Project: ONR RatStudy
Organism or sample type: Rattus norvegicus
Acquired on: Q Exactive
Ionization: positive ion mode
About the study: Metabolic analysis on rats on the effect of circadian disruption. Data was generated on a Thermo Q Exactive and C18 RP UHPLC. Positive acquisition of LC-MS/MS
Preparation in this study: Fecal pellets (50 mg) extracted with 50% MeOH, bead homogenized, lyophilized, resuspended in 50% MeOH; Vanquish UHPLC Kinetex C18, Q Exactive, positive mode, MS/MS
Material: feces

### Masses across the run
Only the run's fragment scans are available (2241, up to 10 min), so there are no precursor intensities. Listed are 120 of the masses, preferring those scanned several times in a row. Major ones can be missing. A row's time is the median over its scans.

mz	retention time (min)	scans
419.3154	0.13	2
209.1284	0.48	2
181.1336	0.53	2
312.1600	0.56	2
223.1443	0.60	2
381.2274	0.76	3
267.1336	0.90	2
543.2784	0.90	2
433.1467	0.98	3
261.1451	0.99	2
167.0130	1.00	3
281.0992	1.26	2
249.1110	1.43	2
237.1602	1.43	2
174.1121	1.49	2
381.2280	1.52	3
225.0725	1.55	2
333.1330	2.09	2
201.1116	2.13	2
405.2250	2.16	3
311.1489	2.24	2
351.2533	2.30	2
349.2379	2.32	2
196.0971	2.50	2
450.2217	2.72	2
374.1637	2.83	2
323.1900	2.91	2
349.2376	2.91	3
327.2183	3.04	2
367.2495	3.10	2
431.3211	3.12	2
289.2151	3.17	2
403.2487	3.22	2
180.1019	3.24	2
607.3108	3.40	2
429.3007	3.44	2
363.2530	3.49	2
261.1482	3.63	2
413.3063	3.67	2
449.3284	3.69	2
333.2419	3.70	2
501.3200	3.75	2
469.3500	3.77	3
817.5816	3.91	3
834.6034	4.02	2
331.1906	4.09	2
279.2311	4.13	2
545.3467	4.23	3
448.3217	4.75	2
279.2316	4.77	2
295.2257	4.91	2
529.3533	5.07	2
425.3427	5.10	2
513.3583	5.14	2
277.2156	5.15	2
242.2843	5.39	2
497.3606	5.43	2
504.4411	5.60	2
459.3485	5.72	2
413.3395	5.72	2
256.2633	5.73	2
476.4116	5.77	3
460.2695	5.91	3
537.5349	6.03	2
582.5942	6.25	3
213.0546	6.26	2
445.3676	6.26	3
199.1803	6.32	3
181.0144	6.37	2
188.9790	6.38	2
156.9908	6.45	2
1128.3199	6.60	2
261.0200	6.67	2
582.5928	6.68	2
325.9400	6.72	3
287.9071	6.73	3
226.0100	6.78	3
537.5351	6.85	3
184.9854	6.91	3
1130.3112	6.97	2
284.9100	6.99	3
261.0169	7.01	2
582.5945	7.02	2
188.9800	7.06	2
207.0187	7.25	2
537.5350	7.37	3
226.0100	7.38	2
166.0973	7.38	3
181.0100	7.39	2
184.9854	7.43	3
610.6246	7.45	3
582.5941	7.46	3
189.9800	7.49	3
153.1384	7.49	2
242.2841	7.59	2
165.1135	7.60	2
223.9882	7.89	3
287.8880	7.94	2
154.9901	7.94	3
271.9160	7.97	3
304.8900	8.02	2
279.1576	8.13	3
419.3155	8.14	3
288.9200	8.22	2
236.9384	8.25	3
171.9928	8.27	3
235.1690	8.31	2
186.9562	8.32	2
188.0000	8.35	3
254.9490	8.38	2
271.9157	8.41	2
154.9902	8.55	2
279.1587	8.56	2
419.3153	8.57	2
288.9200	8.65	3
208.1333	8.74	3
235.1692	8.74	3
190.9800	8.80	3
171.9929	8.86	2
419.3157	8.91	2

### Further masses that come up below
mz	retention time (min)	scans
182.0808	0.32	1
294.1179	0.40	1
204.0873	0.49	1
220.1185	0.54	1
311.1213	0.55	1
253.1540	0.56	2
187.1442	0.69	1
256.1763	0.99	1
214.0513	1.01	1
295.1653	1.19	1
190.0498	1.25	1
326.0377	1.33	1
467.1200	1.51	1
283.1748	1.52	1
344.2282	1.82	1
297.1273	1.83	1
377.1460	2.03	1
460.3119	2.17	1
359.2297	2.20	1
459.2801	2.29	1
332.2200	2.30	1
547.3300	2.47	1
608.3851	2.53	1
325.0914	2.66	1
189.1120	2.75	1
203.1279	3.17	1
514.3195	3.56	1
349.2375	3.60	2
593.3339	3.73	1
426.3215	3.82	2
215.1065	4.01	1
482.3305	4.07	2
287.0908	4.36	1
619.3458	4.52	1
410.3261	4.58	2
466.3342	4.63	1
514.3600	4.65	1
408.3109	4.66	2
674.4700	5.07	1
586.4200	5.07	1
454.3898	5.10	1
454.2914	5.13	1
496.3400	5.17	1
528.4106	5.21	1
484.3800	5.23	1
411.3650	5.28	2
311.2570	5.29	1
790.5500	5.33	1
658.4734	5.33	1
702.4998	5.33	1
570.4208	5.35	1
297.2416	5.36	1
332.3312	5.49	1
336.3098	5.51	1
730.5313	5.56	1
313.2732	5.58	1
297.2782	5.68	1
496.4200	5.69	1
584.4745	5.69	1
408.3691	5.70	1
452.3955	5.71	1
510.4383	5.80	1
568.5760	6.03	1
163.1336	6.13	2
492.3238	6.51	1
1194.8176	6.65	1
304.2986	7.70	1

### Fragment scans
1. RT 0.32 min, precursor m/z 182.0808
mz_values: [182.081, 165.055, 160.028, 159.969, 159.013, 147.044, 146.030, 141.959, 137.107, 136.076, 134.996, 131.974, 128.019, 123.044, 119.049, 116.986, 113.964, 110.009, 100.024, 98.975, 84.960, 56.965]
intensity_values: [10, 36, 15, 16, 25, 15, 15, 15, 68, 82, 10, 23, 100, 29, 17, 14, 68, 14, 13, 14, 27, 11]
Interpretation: [M+H]+ of C9H11NO3, probably Tyrosine, NC(Cc1ccc(O)cc1)C(=O)O. Much of the strong signal is not assigned to this ion.

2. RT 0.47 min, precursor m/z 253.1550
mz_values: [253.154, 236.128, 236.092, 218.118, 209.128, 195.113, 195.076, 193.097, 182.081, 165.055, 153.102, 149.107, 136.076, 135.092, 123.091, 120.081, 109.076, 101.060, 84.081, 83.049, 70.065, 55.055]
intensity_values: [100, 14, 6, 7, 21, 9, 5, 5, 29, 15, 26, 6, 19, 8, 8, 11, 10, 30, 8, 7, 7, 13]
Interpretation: Tentatively NCCCCNC(Cc1ccc(O)cc1)C(=O)O (C13H20N2O3, [M+H]+). Confidence 0.67.
Possible structures for C13H20N2O3 [M+H]+ (probability):
0.67 NCCCCNC(Cc1ccc(O)cc1)C(=O)O
0.33 something else
Fragment ions:
m/z 253.154 C13H21N2O3+ (precursor)
m/z 236.128 C13H18NO3+
m/z 218.118 C13H16NO2+
m/z 209.128 C11H17N2O2+
m/z 195.113 C10H15N2O2+
m/z 195.076 C9H11N2O3+
m/z 193.097 C10H13N2O2+
m/z 182.081 C9H12NO3+
m/z 165.055 C9H9O3+
m/z 153.102 C8H13N2O+
m/z 149.107 C9H13N2+
m/z 136.076 C8H10NO+
m/z 135.092 C8H11N2+
m/z 123.091 C7H11N2+
m/z 120.081 C8H10N+
m/z 109.076 C6H9N2+
m/z 101.060 C5H9O2+
m/z 84.081 C5H10N+
m/z 83.049 C5H7O+
m/z 70.065 C4H8N+
m/z 55.055 C4H7+

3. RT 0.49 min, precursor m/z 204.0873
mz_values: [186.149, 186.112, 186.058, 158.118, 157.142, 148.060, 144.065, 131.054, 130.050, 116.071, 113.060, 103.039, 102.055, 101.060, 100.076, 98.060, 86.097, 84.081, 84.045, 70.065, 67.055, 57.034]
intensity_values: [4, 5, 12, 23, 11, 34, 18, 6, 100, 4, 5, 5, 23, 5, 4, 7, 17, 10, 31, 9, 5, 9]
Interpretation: Tentatively 2-(propanoylamino)pentanedioic acid, CCC(=O)NC(CCC(=O)O)C(=O)O or a related isomer (C8H13NO5, [M+H]+). Confidence 0.57. Likely class: Carboxylic acids and derivatives.
Possible structures for C8H13NO5 [M+H]+ (probability):
0.41 2-(propanoylamino)pentanedioic acid, CCC(=O)NC(CCC(=O)O)C(=O)O
0.59 something else
Fragment ions:
m/z 148.060 C5H10NO4+
m/z 144.065 C6H10NO3+
m/z 130.050 C5H8NO3+
m/z 116.071 C5H10NO2+
m/z 113.060 C6H9O2+
m/z 103.039 C4H7O3+
m/z 102.055 C4H8NO2+
m/z 101.060 C5H9O2+
m/z 100.076 C5H10NO+
m/z 98.060 C5H8NO+
m/z 86.097 C5H12N+
m/z 84.081 C5H10N+
m/z 84.045 C4H6NO+
m/z 70.065 C4H8N+
m/z 67.055 C5H7+
m/z 57.034 C3H5O+

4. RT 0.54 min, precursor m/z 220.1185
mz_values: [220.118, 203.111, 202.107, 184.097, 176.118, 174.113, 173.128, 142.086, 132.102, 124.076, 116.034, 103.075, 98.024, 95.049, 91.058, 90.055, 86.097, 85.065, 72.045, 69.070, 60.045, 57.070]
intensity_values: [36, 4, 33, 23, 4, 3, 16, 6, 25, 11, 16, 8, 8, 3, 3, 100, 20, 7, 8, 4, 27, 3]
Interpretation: C9H17NO5, [M+H]+: pantothenic acid or an isomer (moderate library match). C(CNC(=O)C(O)C(C)(C)CO)C(=O)O. Compound class: Organooxygen compounds.
Fragment ions:
m/z 220.118 C9H18NO5+ (precursor)
m/z 202.107 C9H16NO4+
m/z 184.097 C9H14NO3+
m/z 174.113 C8H16NO3+
m/z 142.086 C7H12NO2+
m/z 124.076 C7H10NO+
m/z 116.034 C4H6NO3+
m/z 103.075 C5H11O2+
m/z 98.024 C4H4NO2+
m/z 95.049 C6H7O+
m/z 90.055 C3H8NO2+
m/z 86.097 C5H12N+
m/z 85.065 C5H9O+
m/z 72.045 C3H6NO+
m/z 69.070 C5H9+
m/z 57.070 C4H9+

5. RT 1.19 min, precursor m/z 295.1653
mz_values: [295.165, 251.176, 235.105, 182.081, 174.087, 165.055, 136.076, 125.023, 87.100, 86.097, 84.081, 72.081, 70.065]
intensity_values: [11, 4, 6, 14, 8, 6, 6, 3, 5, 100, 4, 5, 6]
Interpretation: Tentatively H-Leu-Tyr-OH, CC(C)CC(N)C(=O)NC(Cc1ccc(O)cc1)C(=O)O or a related isomer (C15H22N2O4, [M+H]+). Confidence 0.62. Likely class: Carboxylic acids and derivatives.
Fragment ions:
m/z 295.165 C15H23N2O4+ (precursor)
m/z 251.176 C14H23N2O2+
m/z 182.081 C9H12NO3+
m/z 165.055 C9H9O3+
m/z 136.076 C8H10NO+
m/z 86.097 C5H12N+
m/z 84.081 C5H10N+
m/z 72.081 C4H10N+
m/z 70.065 C4H8N+

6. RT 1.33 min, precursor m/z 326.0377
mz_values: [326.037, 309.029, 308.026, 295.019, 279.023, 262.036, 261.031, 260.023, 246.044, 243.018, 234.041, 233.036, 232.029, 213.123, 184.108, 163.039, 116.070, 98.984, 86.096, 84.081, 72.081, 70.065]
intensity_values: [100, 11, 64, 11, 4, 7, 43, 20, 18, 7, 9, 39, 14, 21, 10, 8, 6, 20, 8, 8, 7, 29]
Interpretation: [M+H]+ of C11H11N5O3S2, probably Urothion, CSc1c(C(O)CO)sc2nc3nc(N)[nH]c(=O)c3nc12. Confidence 0.75. Likely class: Pteridines and derivatives.
Possible structures for C11H11N5O3S2 [M+H]+ (probability):
0.75 Urothion, CSc1c(C(O)CO)sc2nc3nc(N)[nH]c(=O)c3nc12
0.25 something else
Fragment ions:
m/z 326.037 C11H12N5O3S2+ (precursor)
m/z 308.026 C11H10N5O2S2+
m/z 295.019 C10H9N5O2S2+•
m/z 261.031 C10H7N5O2S+•
m/z 260.023 C10H6N5O2S+
m/z 246.044 C10H8N5OS+
m/z 233.036 C9H7N5OS+•
m/z 232.029 C9H6N5OS+
m/z 70.065 C4H8N+

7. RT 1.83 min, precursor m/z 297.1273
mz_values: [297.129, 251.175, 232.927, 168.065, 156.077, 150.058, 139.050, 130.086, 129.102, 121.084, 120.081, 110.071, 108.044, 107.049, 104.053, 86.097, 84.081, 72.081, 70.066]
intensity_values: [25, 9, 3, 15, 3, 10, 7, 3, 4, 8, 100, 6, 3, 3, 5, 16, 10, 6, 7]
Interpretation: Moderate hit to H-Phe-Met-OH, OC(=O)C(CCSC)NC(=O)C(N)Cc1ccccc1; C14H20N2O3S as [M+H]+. The formula is firmer than the structure.
Fragment ions:
m/z 297.129 C14H21N2O3S+ (precursor)
m/z 150.058 C5H12NO2S+
m/z 130.086 C6H12NO2+
m/z 120.081 C8H10N+
m/z 104.053 C4H10NS+
m/z 86.097 C5H12N+
m/z 84.081 C5H10N+
m/z 72.081 C4H10N+
m/z 70.066 C4H8N+

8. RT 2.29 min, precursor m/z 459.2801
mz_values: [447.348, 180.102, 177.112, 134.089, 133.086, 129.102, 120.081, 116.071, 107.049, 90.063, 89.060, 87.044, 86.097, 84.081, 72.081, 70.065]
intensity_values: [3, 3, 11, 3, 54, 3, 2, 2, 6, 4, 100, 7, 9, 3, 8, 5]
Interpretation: [M+H]+ of C20H42O11, probably decaethylene glycol, OCCOCCOCCOCCOCCOCCOCCOCCOCCOCCO. Confidence 0.88. Likely class: Organooxygen compounds.
Possible structures for C20H42O11 [M+H]+ (probability):
0.88 decaethylene glycol, OCCOCCOCCOCCOCCOCCOCCOCCOCCOCCO
0.12 something else
Fragment ions:
m/z 177.112 C8H17O4+
m/z 133.086 C6H13O3+
m/z 107.049 C7H7O+
m/z 89.060 C4H9O2+
m/z 87.044 C4H7O2+

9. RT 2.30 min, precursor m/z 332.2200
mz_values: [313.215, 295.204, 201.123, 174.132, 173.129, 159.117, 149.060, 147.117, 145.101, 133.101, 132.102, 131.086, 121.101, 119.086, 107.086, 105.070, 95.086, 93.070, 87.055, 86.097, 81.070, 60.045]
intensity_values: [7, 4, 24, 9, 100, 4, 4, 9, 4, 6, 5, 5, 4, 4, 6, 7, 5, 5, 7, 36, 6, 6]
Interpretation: Tentatively Ser-Ile-Leu, CCC(C)C(NC(=O)C(N)CO)C(=O)NC(CC(C)C)C(=O)O or a related isomer (C15H29N3O5, [M+H]+). Confidence 0.51.
Fragment ions:
m/z 201.123 C9H17N2O3+
m/z 173.129 C8H17N2O2+
m/z 159.117 C12H15+
m/z 147.117 C11H15+
m/z 145.101 C11H13+
m/z 133.101 C10H13+
m/z 132.102 C6H14NO2+
m/z 131.086 C10H11+
m/z 119.086 C9H11+
m/z 107.086 C8H11+
m/z 105.070 C8H9+
m/z 95.086 C7H11+
m/z 93.070 C7H9+
m/z 87.055 C3H7N2O+
m/z 86.097 C5H12N+
m/z 81.070 C6H9+
m/z 60.045 C2H6NO+

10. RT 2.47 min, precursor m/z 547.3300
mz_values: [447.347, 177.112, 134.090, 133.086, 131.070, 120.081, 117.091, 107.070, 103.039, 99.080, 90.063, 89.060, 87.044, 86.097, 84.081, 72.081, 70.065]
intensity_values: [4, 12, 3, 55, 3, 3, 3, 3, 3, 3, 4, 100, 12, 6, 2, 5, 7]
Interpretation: [M+H]+ of C24H50O13, probably dodecaethylene glycol, OCCOCCOCCOCCOCCOCCOCCOCCOCCOCCOCCOCCO. Confidence 0.82. Likely class: Organooxygen compounds.
Possible structures for C24H50O13 [M+H]+ (probability):
0.82 dodecaethylene glycol, OCCOCCOCCOCCOCCOCCOCCOCCOCCOCCOCCOCCO
0.18 something else
Fragment ions:
m/z 177.112 C8H17O4+
m/z 133.086 C6H13O3+
m/z 89.060 C4H9O2+
m/z 87.044 C4H7O2+

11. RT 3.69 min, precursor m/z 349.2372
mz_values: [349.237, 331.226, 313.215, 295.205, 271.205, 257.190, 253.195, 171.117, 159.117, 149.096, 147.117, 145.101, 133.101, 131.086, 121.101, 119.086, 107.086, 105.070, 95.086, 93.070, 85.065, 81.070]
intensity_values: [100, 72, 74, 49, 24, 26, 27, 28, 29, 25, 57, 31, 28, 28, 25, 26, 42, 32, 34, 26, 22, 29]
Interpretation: Tentatively Alfadolone, CC12CC(=O)C3C(CCC4CC(O)CCC43C)C1CCC2C(=O)CO or a related isomer (C21H32O4, [M+H]+). Confidence 0.67.
Possible structures for C21H32O4 [M+H]+ (probability):
0.46 Alfadolone, CC12CC(=O)C3C(CCC4CC(O)CCC43C)C1CCC2C(=O)CO
0.20 CC(=O)C1(O)CCC2C3CCC4CC(O)CCC4(C)C3C(=O)CC21C
0.07 CC(=O)C1CCC2C3CCC4CC(O)C(O)CC4(C)C3C(=O)CC12C
0.27 something else
Fragment ions:
m/z 349.237 C21H33O4+ (precursor)
m/z 331.226 C21H31O3+
m/z 313.215 C21H29O2+
m/z 295.205 C21H27O+
m/z 271.205 C19H27O+
m/z 257.190 C18H25O+
m/z 253.195 C19H25+
m/z 171.117 C13H15+
m/z 159.117 C12H15+
m/z 149.096 C10H13O+
m/z 147.117 C11H15+
m/z 145.101 C11H13+
m/z 133.101 C10H13+
m/z 131.086 C10H11+
m/z 119.086 C9H11+
m/z 107.086 C8H11+
m/z 105.070 C8H9+
m/z 95.086 C7H11+
m/z 93.070 C7H9+
m/z 85.065 C5H9O+
m/z 81.070 C6H9+

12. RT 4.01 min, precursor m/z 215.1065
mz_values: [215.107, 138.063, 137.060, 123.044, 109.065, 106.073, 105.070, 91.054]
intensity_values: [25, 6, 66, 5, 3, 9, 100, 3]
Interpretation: Tentatively Dihydropinosylvin, Oc1cc(O)cc(CCc2ccccc2)c1 or a related isomer (C14H14O2, [M+H]+). Confidence 0.51. Likely class: Stilbenes.
Fragment ions:
m/z 215.107 C14H15O2+ (precursor)
m/z 137.060 C8H9O2+
m/z 123.044 C7H7O2+
m/z 105.070 C8H9+

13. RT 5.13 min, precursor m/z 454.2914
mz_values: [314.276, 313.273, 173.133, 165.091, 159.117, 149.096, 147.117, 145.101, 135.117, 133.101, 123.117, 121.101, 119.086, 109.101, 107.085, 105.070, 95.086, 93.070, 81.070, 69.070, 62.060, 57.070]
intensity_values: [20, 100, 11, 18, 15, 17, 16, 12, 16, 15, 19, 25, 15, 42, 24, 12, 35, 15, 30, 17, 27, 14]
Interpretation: [M+H]+ of LPE 16:0, C21H44NO7P (rule-based lipid annotation).
Fragment ions:
m/z 313.273 C19H37O3+
m/z 173.133 C13H17+
m/z 165.091 C10H13O2+
m/z 159.117 C12H15+
m/z 149.096 C10H13O+
m/z 147.117 C11H15+
m/z 145.101 C11H13+
m/z 135.117 C10H15+
m/z 133.101 C10H13+
m/z 123.117 C9H15+
m/z 119.086 C9H11+
m/z 109.101 C8H13+
m/z 107.085 C8H11+
m/z 105.070 C8H9+
m/z 95.086 C7H11+
m/z 93.070 C7H9+
m/z 81.070 C6H9+
m/z 69.070 C5H9+
m/z 62.060 C2H8NO+
m/z 57.070 C4H9+

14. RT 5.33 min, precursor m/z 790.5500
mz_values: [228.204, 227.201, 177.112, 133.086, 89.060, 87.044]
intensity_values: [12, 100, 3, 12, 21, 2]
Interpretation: Likely CCCCCCCCCCCC(=O)OCCOCCOCCOCCOCCOCCOCCOCCOCCOCCOCCOCCOCCO or a close isomer (C38H76O15, [M+NH4]+). Confidence 0.73. Likely class: Fatty Acyls.
Fragment ions:
m/z 227.201 C14H27O2+
m/z 133.086 C6H13O3+
m/z 89.060 C4H9O2+

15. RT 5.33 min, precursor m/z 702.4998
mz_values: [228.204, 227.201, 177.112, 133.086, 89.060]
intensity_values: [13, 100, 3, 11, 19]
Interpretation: Likely CCCCCCCCCCCC(=O)OCCOCCOCCOCCOCCOCCOCCOCCOCCOCCOCCO or a close isomer (C34H68O13, [M+NH4]+). Confidence 0.76. Likely class: Fatty Acyls.
Fragment ions:
m/z 227.201 C14H27O2+
m/z 133.086 C6H13O3+
m/z 89.060 C4H9O2+

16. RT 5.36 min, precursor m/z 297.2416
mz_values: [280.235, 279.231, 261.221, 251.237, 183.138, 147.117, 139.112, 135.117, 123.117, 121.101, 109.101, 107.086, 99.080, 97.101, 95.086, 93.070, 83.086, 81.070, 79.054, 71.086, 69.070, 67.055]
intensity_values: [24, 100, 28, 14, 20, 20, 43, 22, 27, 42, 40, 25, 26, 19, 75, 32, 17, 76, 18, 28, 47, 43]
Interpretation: Likely the lipid FA 18:2;O (C18H32O3, [M+H]+). Confidence 0.87.
Fragment ions:
m/z 279.231 C18H31O2+
m/z 261.221 C18H29O+
m/z 251.237 C17H31O+
m/z 183.138 C11H19O2+
m/z 147.117 C11H15+
m/z 139.112 C9H15O+
m/z 135.117 C10H15+
m/z 123.117 C9H15+
m/z 109.101 C8H13+
m/z 107.086 C8H11+
m/z 99.080 C6H11O+
m/z 97.101 C7H13+
m/z 95.086 C7H11+
m/z 93.070 C7H9+
m/z 83.086 C6H11+
m/z 81.070 C6H9+
m/z 79.054 C6H7+
m/z 71.086 C5H11+
m/z 69.070 C5H9+
m/z 67.055 C5H7+

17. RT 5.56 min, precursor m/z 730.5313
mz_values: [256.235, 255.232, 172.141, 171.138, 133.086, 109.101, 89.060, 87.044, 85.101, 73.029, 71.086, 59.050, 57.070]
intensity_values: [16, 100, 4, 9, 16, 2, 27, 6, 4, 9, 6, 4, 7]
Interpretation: Likely CCCCCCCCCCCCCC(=O)OCCOCCOCCOCCOCCOCCOCCOCCOCCOCCOCCO or a close isomer (C36H72O13, [M+NH4]+). Confidence 0.72. Likely class: Fatty Acyls.
Fragment ions:
m/z 255.232 C16H31O2+
m/z 171.138 C10H19O2+
m/z 133.086 C6H13O3+
m/z 89.060 C4H9O2+
m/z 87.044 C4H7O2+
m/z 85.101 C6H13+
m/z 73.029 C3H5O2+
m/z 71.086 C5H11+
m/z 59.050 C3H7O+
m/z 57.070 C4H9+

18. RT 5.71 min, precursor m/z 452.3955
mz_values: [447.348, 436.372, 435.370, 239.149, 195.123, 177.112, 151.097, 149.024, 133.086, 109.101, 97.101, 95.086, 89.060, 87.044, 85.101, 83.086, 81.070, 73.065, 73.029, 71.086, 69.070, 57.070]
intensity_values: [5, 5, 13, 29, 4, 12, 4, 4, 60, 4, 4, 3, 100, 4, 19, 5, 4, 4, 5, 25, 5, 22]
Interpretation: Tentatively CCCCCCCCCCCCCCOCCOCCOCCOCCOCCO or a related isomer (C24H50O6, [M+NH4]+). Confidence 0.55.
Fragment ions:
m/z 435.370 C24H51O6+
m/z 239.149 C10H23O6+
m/z 85.101 C6H13+
m/z 83.086 C6H11+
m/z 81.070 C6H9+
m/z 73.065 C4H9O+
m/z 73.029 C3H5O2+
m/z 71.086 C5H11+
m/z 69.070 C5H9+
m/z 57.070 C4H9+

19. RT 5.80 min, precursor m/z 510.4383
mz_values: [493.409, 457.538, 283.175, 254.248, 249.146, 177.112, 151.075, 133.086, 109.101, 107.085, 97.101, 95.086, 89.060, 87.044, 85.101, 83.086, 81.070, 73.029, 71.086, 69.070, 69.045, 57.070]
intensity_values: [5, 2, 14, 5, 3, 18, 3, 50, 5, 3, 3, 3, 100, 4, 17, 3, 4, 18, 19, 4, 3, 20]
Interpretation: Tentatively CCCCCCCCCCCCCCCOCCOCCOCCOCCOCCOCCO or a related isomer (C27H56O7, [M+NH4]+). Confidence 0.63. Likely class: Organooxygen compounds.
Fragment ions:
m/z 493.409 C27H57O7+
m/z 283.175 C12H27O7+
m/z 254.248 C16H32NO+
m/z 109.101 C8H13+
m/z 85.101 C6H13+
m/z 73.029 C3H5O2+
m/z 71.086 C5H11+
m/z 69.070 C5H9+
m/z 57.070 C4H9+

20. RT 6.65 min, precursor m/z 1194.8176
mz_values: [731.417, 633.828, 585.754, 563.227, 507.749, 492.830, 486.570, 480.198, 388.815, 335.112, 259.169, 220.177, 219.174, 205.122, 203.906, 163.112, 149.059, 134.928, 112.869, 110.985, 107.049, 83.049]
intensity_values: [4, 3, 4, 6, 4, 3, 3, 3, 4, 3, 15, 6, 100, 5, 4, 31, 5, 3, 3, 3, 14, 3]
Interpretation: [M+NH4]+ of C73H108O12, probably Antioxidant 1010, CC(C)(C)c1cc(CCC(=O)OCC(COC(=O)CCc2cc(C(C)(C)C)c(O)c(C(C)(C)C)c2)(COC(=O)CCc2cc(C(C)(C)C)c(O)c(C(C)(C)C)c2)COC(=O)CCc2cc(C(C)(C)C)c(O)c(C(C)(C)C)c2)cc(C(C)(C)C)c1O. Confidence 0.89.
Possible structures for C73H108O12 [M+NH4]+ (probability):
0.89 Antioxidant 1010, CC(C)(C)c1cc(CCC(=O)OCC(COC(=O)CCc2cc(C(C)(C)C)c(O)c(C(C)(C)C)c2)(COC(=O)CCc2cc(C(C)(C)C)c(O)c(C(C)(C)C)c2)COC(=O)CCc2cc(C(C)(C)C)c(O)c(C(C)(C)C)c2)cc(C(C)(C)C)c1O
0.11 something else
Fragment ions:
m/z 731.417 C44H59O9+
m/z 259.169 C17H23O2+
m/z 219.174 C15H23O+
m/z 205.122 C13H17O2+
m/z 163.112 C11H15O+
m/z 149.059 C9H9O2+
m/z 107.049 C7H7O+ hydroxybenzyl

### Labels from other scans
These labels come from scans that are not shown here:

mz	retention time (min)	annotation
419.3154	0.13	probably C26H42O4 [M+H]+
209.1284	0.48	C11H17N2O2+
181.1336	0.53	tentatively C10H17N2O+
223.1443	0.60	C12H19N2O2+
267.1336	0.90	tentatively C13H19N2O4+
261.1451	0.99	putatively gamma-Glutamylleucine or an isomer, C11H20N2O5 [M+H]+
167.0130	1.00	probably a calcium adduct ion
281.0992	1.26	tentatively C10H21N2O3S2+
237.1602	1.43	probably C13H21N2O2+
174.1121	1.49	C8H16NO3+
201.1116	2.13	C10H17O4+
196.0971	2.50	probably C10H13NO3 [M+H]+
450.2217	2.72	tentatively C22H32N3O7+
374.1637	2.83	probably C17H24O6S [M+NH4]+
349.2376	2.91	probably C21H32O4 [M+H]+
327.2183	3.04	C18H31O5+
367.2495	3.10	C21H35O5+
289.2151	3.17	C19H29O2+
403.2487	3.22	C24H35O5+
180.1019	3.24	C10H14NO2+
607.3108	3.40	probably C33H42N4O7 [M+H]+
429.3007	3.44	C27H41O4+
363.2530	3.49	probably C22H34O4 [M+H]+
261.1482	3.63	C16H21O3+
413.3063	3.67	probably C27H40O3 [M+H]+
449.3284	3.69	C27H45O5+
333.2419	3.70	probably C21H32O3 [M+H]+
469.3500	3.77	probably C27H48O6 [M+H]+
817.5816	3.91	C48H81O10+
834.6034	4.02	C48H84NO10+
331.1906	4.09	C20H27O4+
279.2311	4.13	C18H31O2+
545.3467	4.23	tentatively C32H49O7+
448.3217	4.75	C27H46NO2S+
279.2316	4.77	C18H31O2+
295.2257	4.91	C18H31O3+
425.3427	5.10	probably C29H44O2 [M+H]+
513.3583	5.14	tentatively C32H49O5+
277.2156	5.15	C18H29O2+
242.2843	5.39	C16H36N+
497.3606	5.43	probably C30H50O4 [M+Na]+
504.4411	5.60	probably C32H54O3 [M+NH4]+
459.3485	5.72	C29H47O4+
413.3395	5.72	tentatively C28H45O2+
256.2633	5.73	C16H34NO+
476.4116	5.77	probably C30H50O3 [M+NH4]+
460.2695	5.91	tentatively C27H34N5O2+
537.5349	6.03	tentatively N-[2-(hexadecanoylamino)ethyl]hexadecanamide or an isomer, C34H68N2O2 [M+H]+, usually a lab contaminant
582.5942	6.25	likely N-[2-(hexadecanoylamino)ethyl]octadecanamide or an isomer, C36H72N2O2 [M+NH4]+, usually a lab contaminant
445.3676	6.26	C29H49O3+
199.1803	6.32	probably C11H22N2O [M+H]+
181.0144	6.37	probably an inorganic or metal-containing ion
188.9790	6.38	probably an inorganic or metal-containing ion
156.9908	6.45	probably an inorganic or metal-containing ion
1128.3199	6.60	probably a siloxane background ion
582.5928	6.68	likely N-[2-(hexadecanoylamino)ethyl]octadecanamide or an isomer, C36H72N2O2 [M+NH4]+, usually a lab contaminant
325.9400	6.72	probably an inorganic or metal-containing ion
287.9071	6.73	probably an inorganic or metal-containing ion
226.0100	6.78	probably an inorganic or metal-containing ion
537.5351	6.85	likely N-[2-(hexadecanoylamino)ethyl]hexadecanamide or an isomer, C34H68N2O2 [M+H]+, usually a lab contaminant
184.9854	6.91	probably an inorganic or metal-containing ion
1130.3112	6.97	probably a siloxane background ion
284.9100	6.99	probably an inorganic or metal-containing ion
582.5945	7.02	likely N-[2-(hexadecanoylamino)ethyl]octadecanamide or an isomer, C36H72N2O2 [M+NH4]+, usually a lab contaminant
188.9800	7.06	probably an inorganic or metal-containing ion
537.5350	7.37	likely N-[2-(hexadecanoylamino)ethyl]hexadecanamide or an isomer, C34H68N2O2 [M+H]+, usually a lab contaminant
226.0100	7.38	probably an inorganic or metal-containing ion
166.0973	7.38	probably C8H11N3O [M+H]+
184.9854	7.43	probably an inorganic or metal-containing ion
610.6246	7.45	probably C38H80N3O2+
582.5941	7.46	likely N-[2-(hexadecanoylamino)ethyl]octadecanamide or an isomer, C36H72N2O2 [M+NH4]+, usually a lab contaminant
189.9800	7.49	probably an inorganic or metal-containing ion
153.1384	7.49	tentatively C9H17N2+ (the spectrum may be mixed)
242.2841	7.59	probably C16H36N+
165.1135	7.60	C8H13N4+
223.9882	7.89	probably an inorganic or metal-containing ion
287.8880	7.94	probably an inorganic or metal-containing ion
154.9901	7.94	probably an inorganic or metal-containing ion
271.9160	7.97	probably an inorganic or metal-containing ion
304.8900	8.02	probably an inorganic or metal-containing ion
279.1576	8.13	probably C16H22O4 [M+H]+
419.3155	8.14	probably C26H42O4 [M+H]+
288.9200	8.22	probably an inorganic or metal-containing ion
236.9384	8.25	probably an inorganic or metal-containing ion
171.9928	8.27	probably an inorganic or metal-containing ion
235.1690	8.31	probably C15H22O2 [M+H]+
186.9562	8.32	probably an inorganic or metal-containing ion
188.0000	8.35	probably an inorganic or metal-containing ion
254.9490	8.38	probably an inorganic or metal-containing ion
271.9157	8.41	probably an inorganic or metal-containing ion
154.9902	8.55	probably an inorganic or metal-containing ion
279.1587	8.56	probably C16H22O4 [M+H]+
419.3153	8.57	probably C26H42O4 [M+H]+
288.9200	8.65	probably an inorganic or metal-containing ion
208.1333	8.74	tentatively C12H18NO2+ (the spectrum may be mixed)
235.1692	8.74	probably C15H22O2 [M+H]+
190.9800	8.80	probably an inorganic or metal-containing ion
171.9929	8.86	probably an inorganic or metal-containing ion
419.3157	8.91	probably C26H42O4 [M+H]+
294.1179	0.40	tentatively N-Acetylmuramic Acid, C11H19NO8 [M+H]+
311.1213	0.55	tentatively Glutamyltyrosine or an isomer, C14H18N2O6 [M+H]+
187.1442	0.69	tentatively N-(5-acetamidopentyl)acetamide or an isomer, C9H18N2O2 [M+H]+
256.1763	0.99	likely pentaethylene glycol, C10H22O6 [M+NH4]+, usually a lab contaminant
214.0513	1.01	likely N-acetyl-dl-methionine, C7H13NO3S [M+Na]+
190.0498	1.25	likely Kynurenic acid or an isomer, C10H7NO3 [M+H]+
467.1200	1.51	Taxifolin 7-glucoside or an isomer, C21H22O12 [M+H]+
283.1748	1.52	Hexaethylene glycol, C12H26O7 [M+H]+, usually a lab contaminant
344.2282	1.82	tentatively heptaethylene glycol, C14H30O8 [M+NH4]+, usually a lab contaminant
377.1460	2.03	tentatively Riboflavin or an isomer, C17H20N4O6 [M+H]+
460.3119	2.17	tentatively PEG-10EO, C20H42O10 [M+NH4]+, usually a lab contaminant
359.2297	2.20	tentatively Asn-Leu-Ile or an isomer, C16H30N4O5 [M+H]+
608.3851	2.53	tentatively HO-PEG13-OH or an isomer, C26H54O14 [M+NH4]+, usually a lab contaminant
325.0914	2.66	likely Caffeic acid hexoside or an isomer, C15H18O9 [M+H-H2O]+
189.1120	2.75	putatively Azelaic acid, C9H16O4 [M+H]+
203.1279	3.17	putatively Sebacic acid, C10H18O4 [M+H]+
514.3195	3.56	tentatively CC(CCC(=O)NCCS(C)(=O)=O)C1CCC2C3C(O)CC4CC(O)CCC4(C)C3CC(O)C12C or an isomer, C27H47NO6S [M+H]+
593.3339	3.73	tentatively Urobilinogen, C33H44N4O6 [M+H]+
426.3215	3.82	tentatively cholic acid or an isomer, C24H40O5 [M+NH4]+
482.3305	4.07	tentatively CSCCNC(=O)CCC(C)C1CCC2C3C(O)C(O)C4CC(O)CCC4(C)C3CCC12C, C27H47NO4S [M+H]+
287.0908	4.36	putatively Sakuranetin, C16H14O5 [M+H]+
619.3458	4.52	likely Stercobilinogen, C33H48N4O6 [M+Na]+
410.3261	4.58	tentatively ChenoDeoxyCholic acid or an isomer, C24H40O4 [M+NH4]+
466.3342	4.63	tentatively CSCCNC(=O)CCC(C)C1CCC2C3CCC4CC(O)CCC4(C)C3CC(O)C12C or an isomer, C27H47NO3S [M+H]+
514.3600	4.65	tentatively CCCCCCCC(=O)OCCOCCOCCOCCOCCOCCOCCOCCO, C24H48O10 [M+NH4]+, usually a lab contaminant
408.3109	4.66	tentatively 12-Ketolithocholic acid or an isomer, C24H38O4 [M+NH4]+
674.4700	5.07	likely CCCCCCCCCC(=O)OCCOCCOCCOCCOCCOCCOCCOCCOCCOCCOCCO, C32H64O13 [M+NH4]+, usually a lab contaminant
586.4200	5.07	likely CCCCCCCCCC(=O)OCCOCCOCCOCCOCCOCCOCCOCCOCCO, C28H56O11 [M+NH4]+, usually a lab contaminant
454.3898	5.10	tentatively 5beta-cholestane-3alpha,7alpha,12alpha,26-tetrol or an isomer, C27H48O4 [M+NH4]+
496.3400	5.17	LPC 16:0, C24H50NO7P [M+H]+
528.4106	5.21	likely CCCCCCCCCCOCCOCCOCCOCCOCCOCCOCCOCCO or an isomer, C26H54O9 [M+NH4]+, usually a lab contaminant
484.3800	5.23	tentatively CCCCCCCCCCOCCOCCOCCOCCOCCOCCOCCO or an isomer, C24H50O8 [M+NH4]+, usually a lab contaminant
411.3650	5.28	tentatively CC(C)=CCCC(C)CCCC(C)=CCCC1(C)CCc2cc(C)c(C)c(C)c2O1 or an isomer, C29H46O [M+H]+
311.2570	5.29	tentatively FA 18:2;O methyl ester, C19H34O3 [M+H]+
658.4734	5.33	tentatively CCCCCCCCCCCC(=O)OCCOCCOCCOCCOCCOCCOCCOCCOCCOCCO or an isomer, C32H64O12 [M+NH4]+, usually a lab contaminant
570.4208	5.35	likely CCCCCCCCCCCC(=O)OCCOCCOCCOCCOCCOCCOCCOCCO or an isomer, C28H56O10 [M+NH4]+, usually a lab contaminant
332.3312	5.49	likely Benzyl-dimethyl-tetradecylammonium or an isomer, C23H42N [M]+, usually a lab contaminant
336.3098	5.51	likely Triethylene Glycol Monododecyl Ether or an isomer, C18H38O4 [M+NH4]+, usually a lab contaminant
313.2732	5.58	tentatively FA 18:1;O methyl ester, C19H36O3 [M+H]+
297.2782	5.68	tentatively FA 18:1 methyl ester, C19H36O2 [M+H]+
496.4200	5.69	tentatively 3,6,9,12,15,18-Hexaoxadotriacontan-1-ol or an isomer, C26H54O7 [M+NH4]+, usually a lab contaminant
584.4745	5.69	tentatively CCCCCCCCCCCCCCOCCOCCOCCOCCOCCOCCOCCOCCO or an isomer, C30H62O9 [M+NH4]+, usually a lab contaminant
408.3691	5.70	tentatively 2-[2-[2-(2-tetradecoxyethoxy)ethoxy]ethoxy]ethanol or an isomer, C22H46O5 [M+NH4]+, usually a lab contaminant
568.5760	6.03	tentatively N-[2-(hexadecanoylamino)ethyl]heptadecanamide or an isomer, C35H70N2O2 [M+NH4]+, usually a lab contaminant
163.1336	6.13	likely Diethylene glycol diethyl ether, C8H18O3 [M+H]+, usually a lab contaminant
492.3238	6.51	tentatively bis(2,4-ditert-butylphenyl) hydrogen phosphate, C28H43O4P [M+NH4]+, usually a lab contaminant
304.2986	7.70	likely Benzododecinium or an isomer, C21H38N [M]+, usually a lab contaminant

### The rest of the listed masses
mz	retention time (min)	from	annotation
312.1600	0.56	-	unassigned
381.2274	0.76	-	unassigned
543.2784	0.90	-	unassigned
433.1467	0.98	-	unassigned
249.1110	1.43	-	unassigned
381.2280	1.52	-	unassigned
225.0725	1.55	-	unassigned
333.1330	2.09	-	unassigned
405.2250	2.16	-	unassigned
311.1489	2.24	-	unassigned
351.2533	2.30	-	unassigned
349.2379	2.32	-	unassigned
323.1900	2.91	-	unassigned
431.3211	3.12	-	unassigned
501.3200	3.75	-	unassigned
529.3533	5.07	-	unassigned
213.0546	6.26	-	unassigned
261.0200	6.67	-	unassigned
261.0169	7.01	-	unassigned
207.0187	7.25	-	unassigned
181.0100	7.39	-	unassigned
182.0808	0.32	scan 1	likely Tyrosine, C9H11NO3 [M+H]+ (the spectrum may be mixed)
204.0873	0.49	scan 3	tentatively 2-(propanoylamino)pentanedioic acid or an isomer, C8H13NO5 [M+H]+
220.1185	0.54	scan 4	tentatively pantothenic acid or an isomer, C9H17NO5 [M+H]+
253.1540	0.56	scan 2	tentatively NCCCCNC(Cc1ccc(O)cc1)C(=O)O, C13H20N2O3 [M+H]+
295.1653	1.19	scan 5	tentatively H-Leu-Tyr-OH or an isomer, C15H22N2O4 [M+H]+
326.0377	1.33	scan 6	likely Urothion, C11H11N5O3S2 [M+H]+
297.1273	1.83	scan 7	tentatively H-Phe-Met-OH or an isomer, C14H20N2O3S [M+H]+
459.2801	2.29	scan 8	likely decaethylene glycol, C20H42O11 [M+H]+, usually a lab contaminant
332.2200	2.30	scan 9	tentatively Ser-Ile-Leu or an isomer, C15H29N3O5 [M+H]+
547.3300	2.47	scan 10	likely dodecaethylene glycol, C24H50O13 [M+H]+, usually a lab contaminant
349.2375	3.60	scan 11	tentatively Alfadolone or an isomer, C21H32O4 [M+H]+
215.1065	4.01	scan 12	tentatively Dihydropinosylvin or an isomer, C14H14O2 [M+H]+
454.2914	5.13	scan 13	LPE 16:0, C21H44NO7P [M+H]+
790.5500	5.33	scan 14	likely CCCCCCCCCCCC(=O)OCCOCCOCCOCCOCCOCCOCCOCCOCCOCCOCCOCCOCCO or an isomer, C38H76O15 [M+NH4]+, usually a lab contaminant
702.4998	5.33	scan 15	likely CCCCCCCCCCCC(=O)OCCOCCOCCOCCOCCOCCOCCOCCOCCOCCOCCO or an isomer, C34H68O13 [M+NH4]+, usually a lab contaminant
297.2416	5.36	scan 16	likely FA 18:2;O, C18H32O3 [M+H]+
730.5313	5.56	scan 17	likely CCCCCCCCCCCCCC(=O)OCCOCCOCCOCCOCCOCCOCCOCCOCCOCCOCCO or an isomer, C36H72O13 [M+NH4]+, usually a lab contaminant
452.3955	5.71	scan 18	tentatively CCCCCCCCCCCCCCOCCOCCOCCOCCOCCO or an isomer, C24H50O6 [M+NH4]+, usually a lab contaminant
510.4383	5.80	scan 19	tentatively CCCCCCCCCCCCCCCOCCOCCOCCOCCOCCOCCO or an isomer, C27H56O7 [M+NH4]+, usually a lab contaminant
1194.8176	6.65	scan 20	likely Antioxidant 1010, C73H108O12 [M+NH4]+, usually a lab contaminant

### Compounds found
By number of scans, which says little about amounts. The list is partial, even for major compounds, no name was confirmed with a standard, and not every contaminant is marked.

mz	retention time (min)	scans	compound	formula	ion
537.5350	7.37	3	likely N-[2-(hexadecanoylamino)ethyl]hexadecanamide or an isomer, usually a lab contaminant	C34H68N2O2	[M+H]+
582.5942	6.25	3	likely N-[2-(hexadecanoylamino)ethyl]octadecanamide or an isomer, usually a lab contaminant	C36H72N2O2	[M+NH4]+
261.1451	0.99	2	putatively gamma-Glutamylleucine or an isomer	C11H20N2O5	[M+H]+
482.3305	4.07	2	tentatively CSCCNC(=O)CCC(C)C1CCC2C3C(O)C(O)C4CC(O)CCC4(C)C3CCC12C	C27H47NO4S	[M+H]+
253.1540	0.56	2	tentatively NCCCCNC(Cc1ccc(O)cc1)C(=O)O	C13H20N2O3	[M+H]+
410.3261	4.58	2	tentatively ChenoDeoxyCholic acid or an isomer	C24H40O4	[M+NH4]+
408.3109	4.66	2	tentatively 12-Ketolithocholic acid or an isomer	C24H38O4	[M+NH4]+
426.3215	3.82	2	tentatively cholic acid or an isomer	C24H40O5	[M+NH4]+
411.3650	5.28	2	tentatively CC(C)=CCCC(C)CCCC(C)=CCCC1(C)CCc2cc(C)c(C)c(C)c2O1 or an isomer	C29H46O	[M+H]+
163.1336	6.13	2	likely Diethylene glycol diethyl ether, usually a lab contaminant	C8H18O3	[M+H]+
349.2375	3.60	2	tentatively Alfadolone or an isomer	C21H32O4	[M+H]+
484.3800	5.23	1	tentatively CCCCCCCCCCOCCOCCOCCOCCOCCOCCOCCO or an isomer, usually a lab contaminant	C24H50O8	[M+NH4]+
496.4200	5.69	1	tentatively 3,6,9,12,15,18-Hexaoxadotriacontan-1-ol or an isomer, usually a lab contaminant	C26H54O7	[M+NH4]+
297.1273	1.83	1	tentatively H-Phe-Met-OH or an isomer	C14H20N2O3S	[M+H]+
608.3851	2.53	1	tentatively HO-PEG13-OH or an isomer, usually a lab contaminant	C26H54O14	[M+NH4]+
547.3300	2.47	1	likely dodecaethylene glycol, usually a lab contaminant	C24H50O13	[M+H]+
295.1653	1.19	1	tentatively H-Leu-Tyr-OH or an isomer	C15H22N2O4	[M+H]+
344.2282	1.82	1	tentatively heptaethylene glycol, usually a lab contaminant	C14H30O8	[M+NH4]+
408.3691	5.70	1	tentatively 2-[2-[2-(2-tetradecoxyethoxy)ethoxy]ethoxy]ethanol or an isomer, usually a lab contaminant	C22H46O5	[M+NH4]+
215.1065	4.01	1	tentatively Dihydropinosylvin or an isomer	C14H14O2	[M+H]+
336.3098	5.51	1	likely Triethylene Glycol Monododecyl Ether or an isomer, usually a lab contaminant	C18H38O4	[M+NH4]+
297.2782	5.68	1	tentatively FA 18:1 methyl ester	C19H36O2	[M+H]+
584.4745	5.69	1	tentatively CCCCCCCCCCCCCCOCCOCCOCCOCCOCCOCCOCCOCCO or an isomer, usually a lab contaminant	C30H62O9	[M+NH4]+
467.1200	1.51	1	Taxifolin 7-glucoside or an isomer	C21H22O12	[M+H]+
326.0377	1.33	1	likely Urothion	C11H11N5O3S2	[M+H]+
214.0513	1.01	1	likely N-acetyl-dl-methionine	C7H13NO3S	[M+Na]+
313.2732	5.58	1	tentatively FA 18:1;O methyl ester	C19H36O3	[M+H]+
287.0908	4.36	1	putatively Sakuranetin	C16H14O5	[M+H]+
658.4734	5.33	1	tentatively CCCCCCCCCCCC(=O)OCCOCCOCCOCCOCCOCCOCCOCCOCCOCCO or an isomer, usually a lab contaminant	C32H64O12	[M+NH4]+
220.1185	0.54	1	tentatively pantothenic acid or an isomer	C9H17NO5	[M+H]+
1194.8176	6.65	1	likely Antioxidant 1010, usually a lab contaminant	C73H108O12	[M+NH4]+
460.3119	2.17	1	tentatively PEG-10EO, usually a lab contaminant	C20H42O10	[M+NH4]+
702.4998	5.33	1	likely CCCCCCCCCCCC(=O)OCCOCCOCCOCCOCCOCCOCCOCCOCCOCCOCCO or an isomer, usually a lab contaminant	C34H68O13	[M+NH4]+
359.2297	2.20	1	tentatively Asn-Leu-Ile or an isomer	C16H30N4O5	[M+H]+
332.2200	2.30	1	tentatively Ser-Ile-Leu or an isomer	C15H29N3O5	[M+H]+
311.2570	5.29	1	tentatively FA 18:2;O methyl ester	C19H34O3	[M+H]+
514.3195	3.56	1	tentatively CC(CCC(=O)NCCS(C)(=O)=O)C1CCC2C3C(O)CC4CC(O)CCC4(C)C3CC(O)C12C or an isomer	C27H47NO6S	[M+H]+
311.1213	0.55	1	tentatively Glutamyltyrosine or an isomer	C14H18N2O6	[M+H]+
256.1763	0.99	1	likely pentaethylene glycol, usually a lab contaminant	C10H22O6	[M+NH4]+
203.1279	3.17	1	putatively Sebacic acid	C10H18O4	[M+H]+
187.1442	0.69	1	tentatively N-(5-acetamidopentyl)acetamide or an isomer	C9H18N2O2	[M+H]+
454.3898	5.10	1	tentatively 5beta-cholestane-3alpha,7alpha,12alpha,26-tetrol or an isomer	C27H48O4	[M+NH4]+
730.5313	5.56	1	likely CCCCCCCCCCCCCC(=O)OCCOCCOCCOCCOCCOCCOCCOCCOCCOCCOCCO or an isomer, usually a lab contaminant	C36H72O13	[M+NH4]+
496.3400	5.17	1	LPC 16:0	C24H50NO7P	[M+H]+
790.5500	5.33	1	likely CCCCCCCCCCCC(=O)OCCOCCOCCOCCOCCOCCOCCOCCOCCOCCOCCOCCOCCO or an isomer, usually a lab contaminant	C38H76O15	[M+NH4]+
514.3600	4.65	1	tentatively CCCCCCCC(=O)OCCOCCOCCOCCOCCOCCOCCOCCO, usually a lab contaminant	C24H48O10	[M+NH4]+
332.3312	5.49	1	likely Benzyl-dimethyl-tetradecylammonium or an isomer, usually a lab contaminant	C23H42N	[M]+
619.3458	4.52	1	likely Stercobilinogen	C33H48N4O6	[M+Na]+
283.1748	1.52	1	Hexaethylene glycol, usually a lab contaminant	C12H26O7	[M+H]+
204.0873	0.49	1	tentatively 2-(propanoylamino)pentanedioic acid or an isomer	C8H13NO5	[M+H]+
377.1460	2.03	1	tentatively Riboflavin or an isomer	C17H20N4O6	[M+H]+
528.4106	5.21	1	likely CCCCCCCCCCOCCOCCOCCOCCOCCOCCOCCOCCO or an isomer, usually a lab contaminant	C26H54O9	[M+NH4]+
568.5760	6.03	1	tentatively N-[2-(hexadecanoylamino)ethyl]heptadecanamide or an isomer, usually a lab contaminant	C35H70N2O2	[M+NH4]+
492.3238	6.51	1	tentatively bis(2,4-ditert-butylphenyl) hydrogen phosphate, usually a lab contaminant	C28H43O4P	[M+NH4]+
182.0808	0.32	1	likely Tyrosine (the spectrum may be mixed)	C9H11NO3	[M+H]+
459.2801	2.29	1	likely decaethylene glycol, usually a lab contaminant	C20H42O11	[M+H]+
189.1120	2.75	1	putatively Azelaic acid	C9H16O4	[M+H]+
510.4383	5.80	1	tentatively CCCCCCCCCCCCCCCOCCOCCOCCOCCOCCOCCO or an isomer, usually a lab contaminant	C27H56O7	[M+NH4]+
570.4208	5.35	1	likely CCCCCCCCCCCC(=O)OCCOCCOCCOCCOCCOCCOCCOCCO or an isomer, usually a lab contaminant	C28H56O10	[M+NH4]+
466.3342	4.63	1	tentatively CSCCNC(=O)CCC(C)C1CCC2C3CCC4CC(O)CCC4(C)C3CC(O)C12C or an isomer	C27H47NO3S	[M+H]+
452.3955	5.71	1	tentatively CCCCCCCCCCCCCCOCCOCCOCCOCCOCCO or an isomer, usually a lab contaminant	C24H50O6	[M+NH4]+
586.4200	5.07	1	likely CCCCCCCCCC(=O)OCCOCCOCCOCCOCCOCCOCCOCCOCCO, usually a lab contaminant	C28H56O11	[M+NH4]+
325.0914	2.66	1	likely Caffeic acid hexoside or an isomer	C15H18O9	[M+H-H2O]+
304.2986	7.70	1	likely Benzododecinium or an isomer, usually a lab contaminant	C21H38N	[M]+
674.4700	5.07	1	likely CCCCCCCCCC(=O)OCCOCCOCCOCCOCCOCCOCCOCCOCCOCCOCCO, usually a lab contaminant	C32H64O13	[M+NH4]+
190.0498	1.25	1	likely Kynurenic acid or an isomer	C10H7NO3	[M+H]+
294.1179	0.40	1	tentatively N-Acetylmuramic Acid	C11H19NO8	[M+H]+
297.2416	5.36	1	likely FA 18:2;O	C18H32O3	[M+H]+
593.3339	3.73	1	tentatively Urobilinogen	C33H44N4O6	[M+H]+
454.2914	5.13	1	LPE 16:0	C21H44NO7P	[M+H]+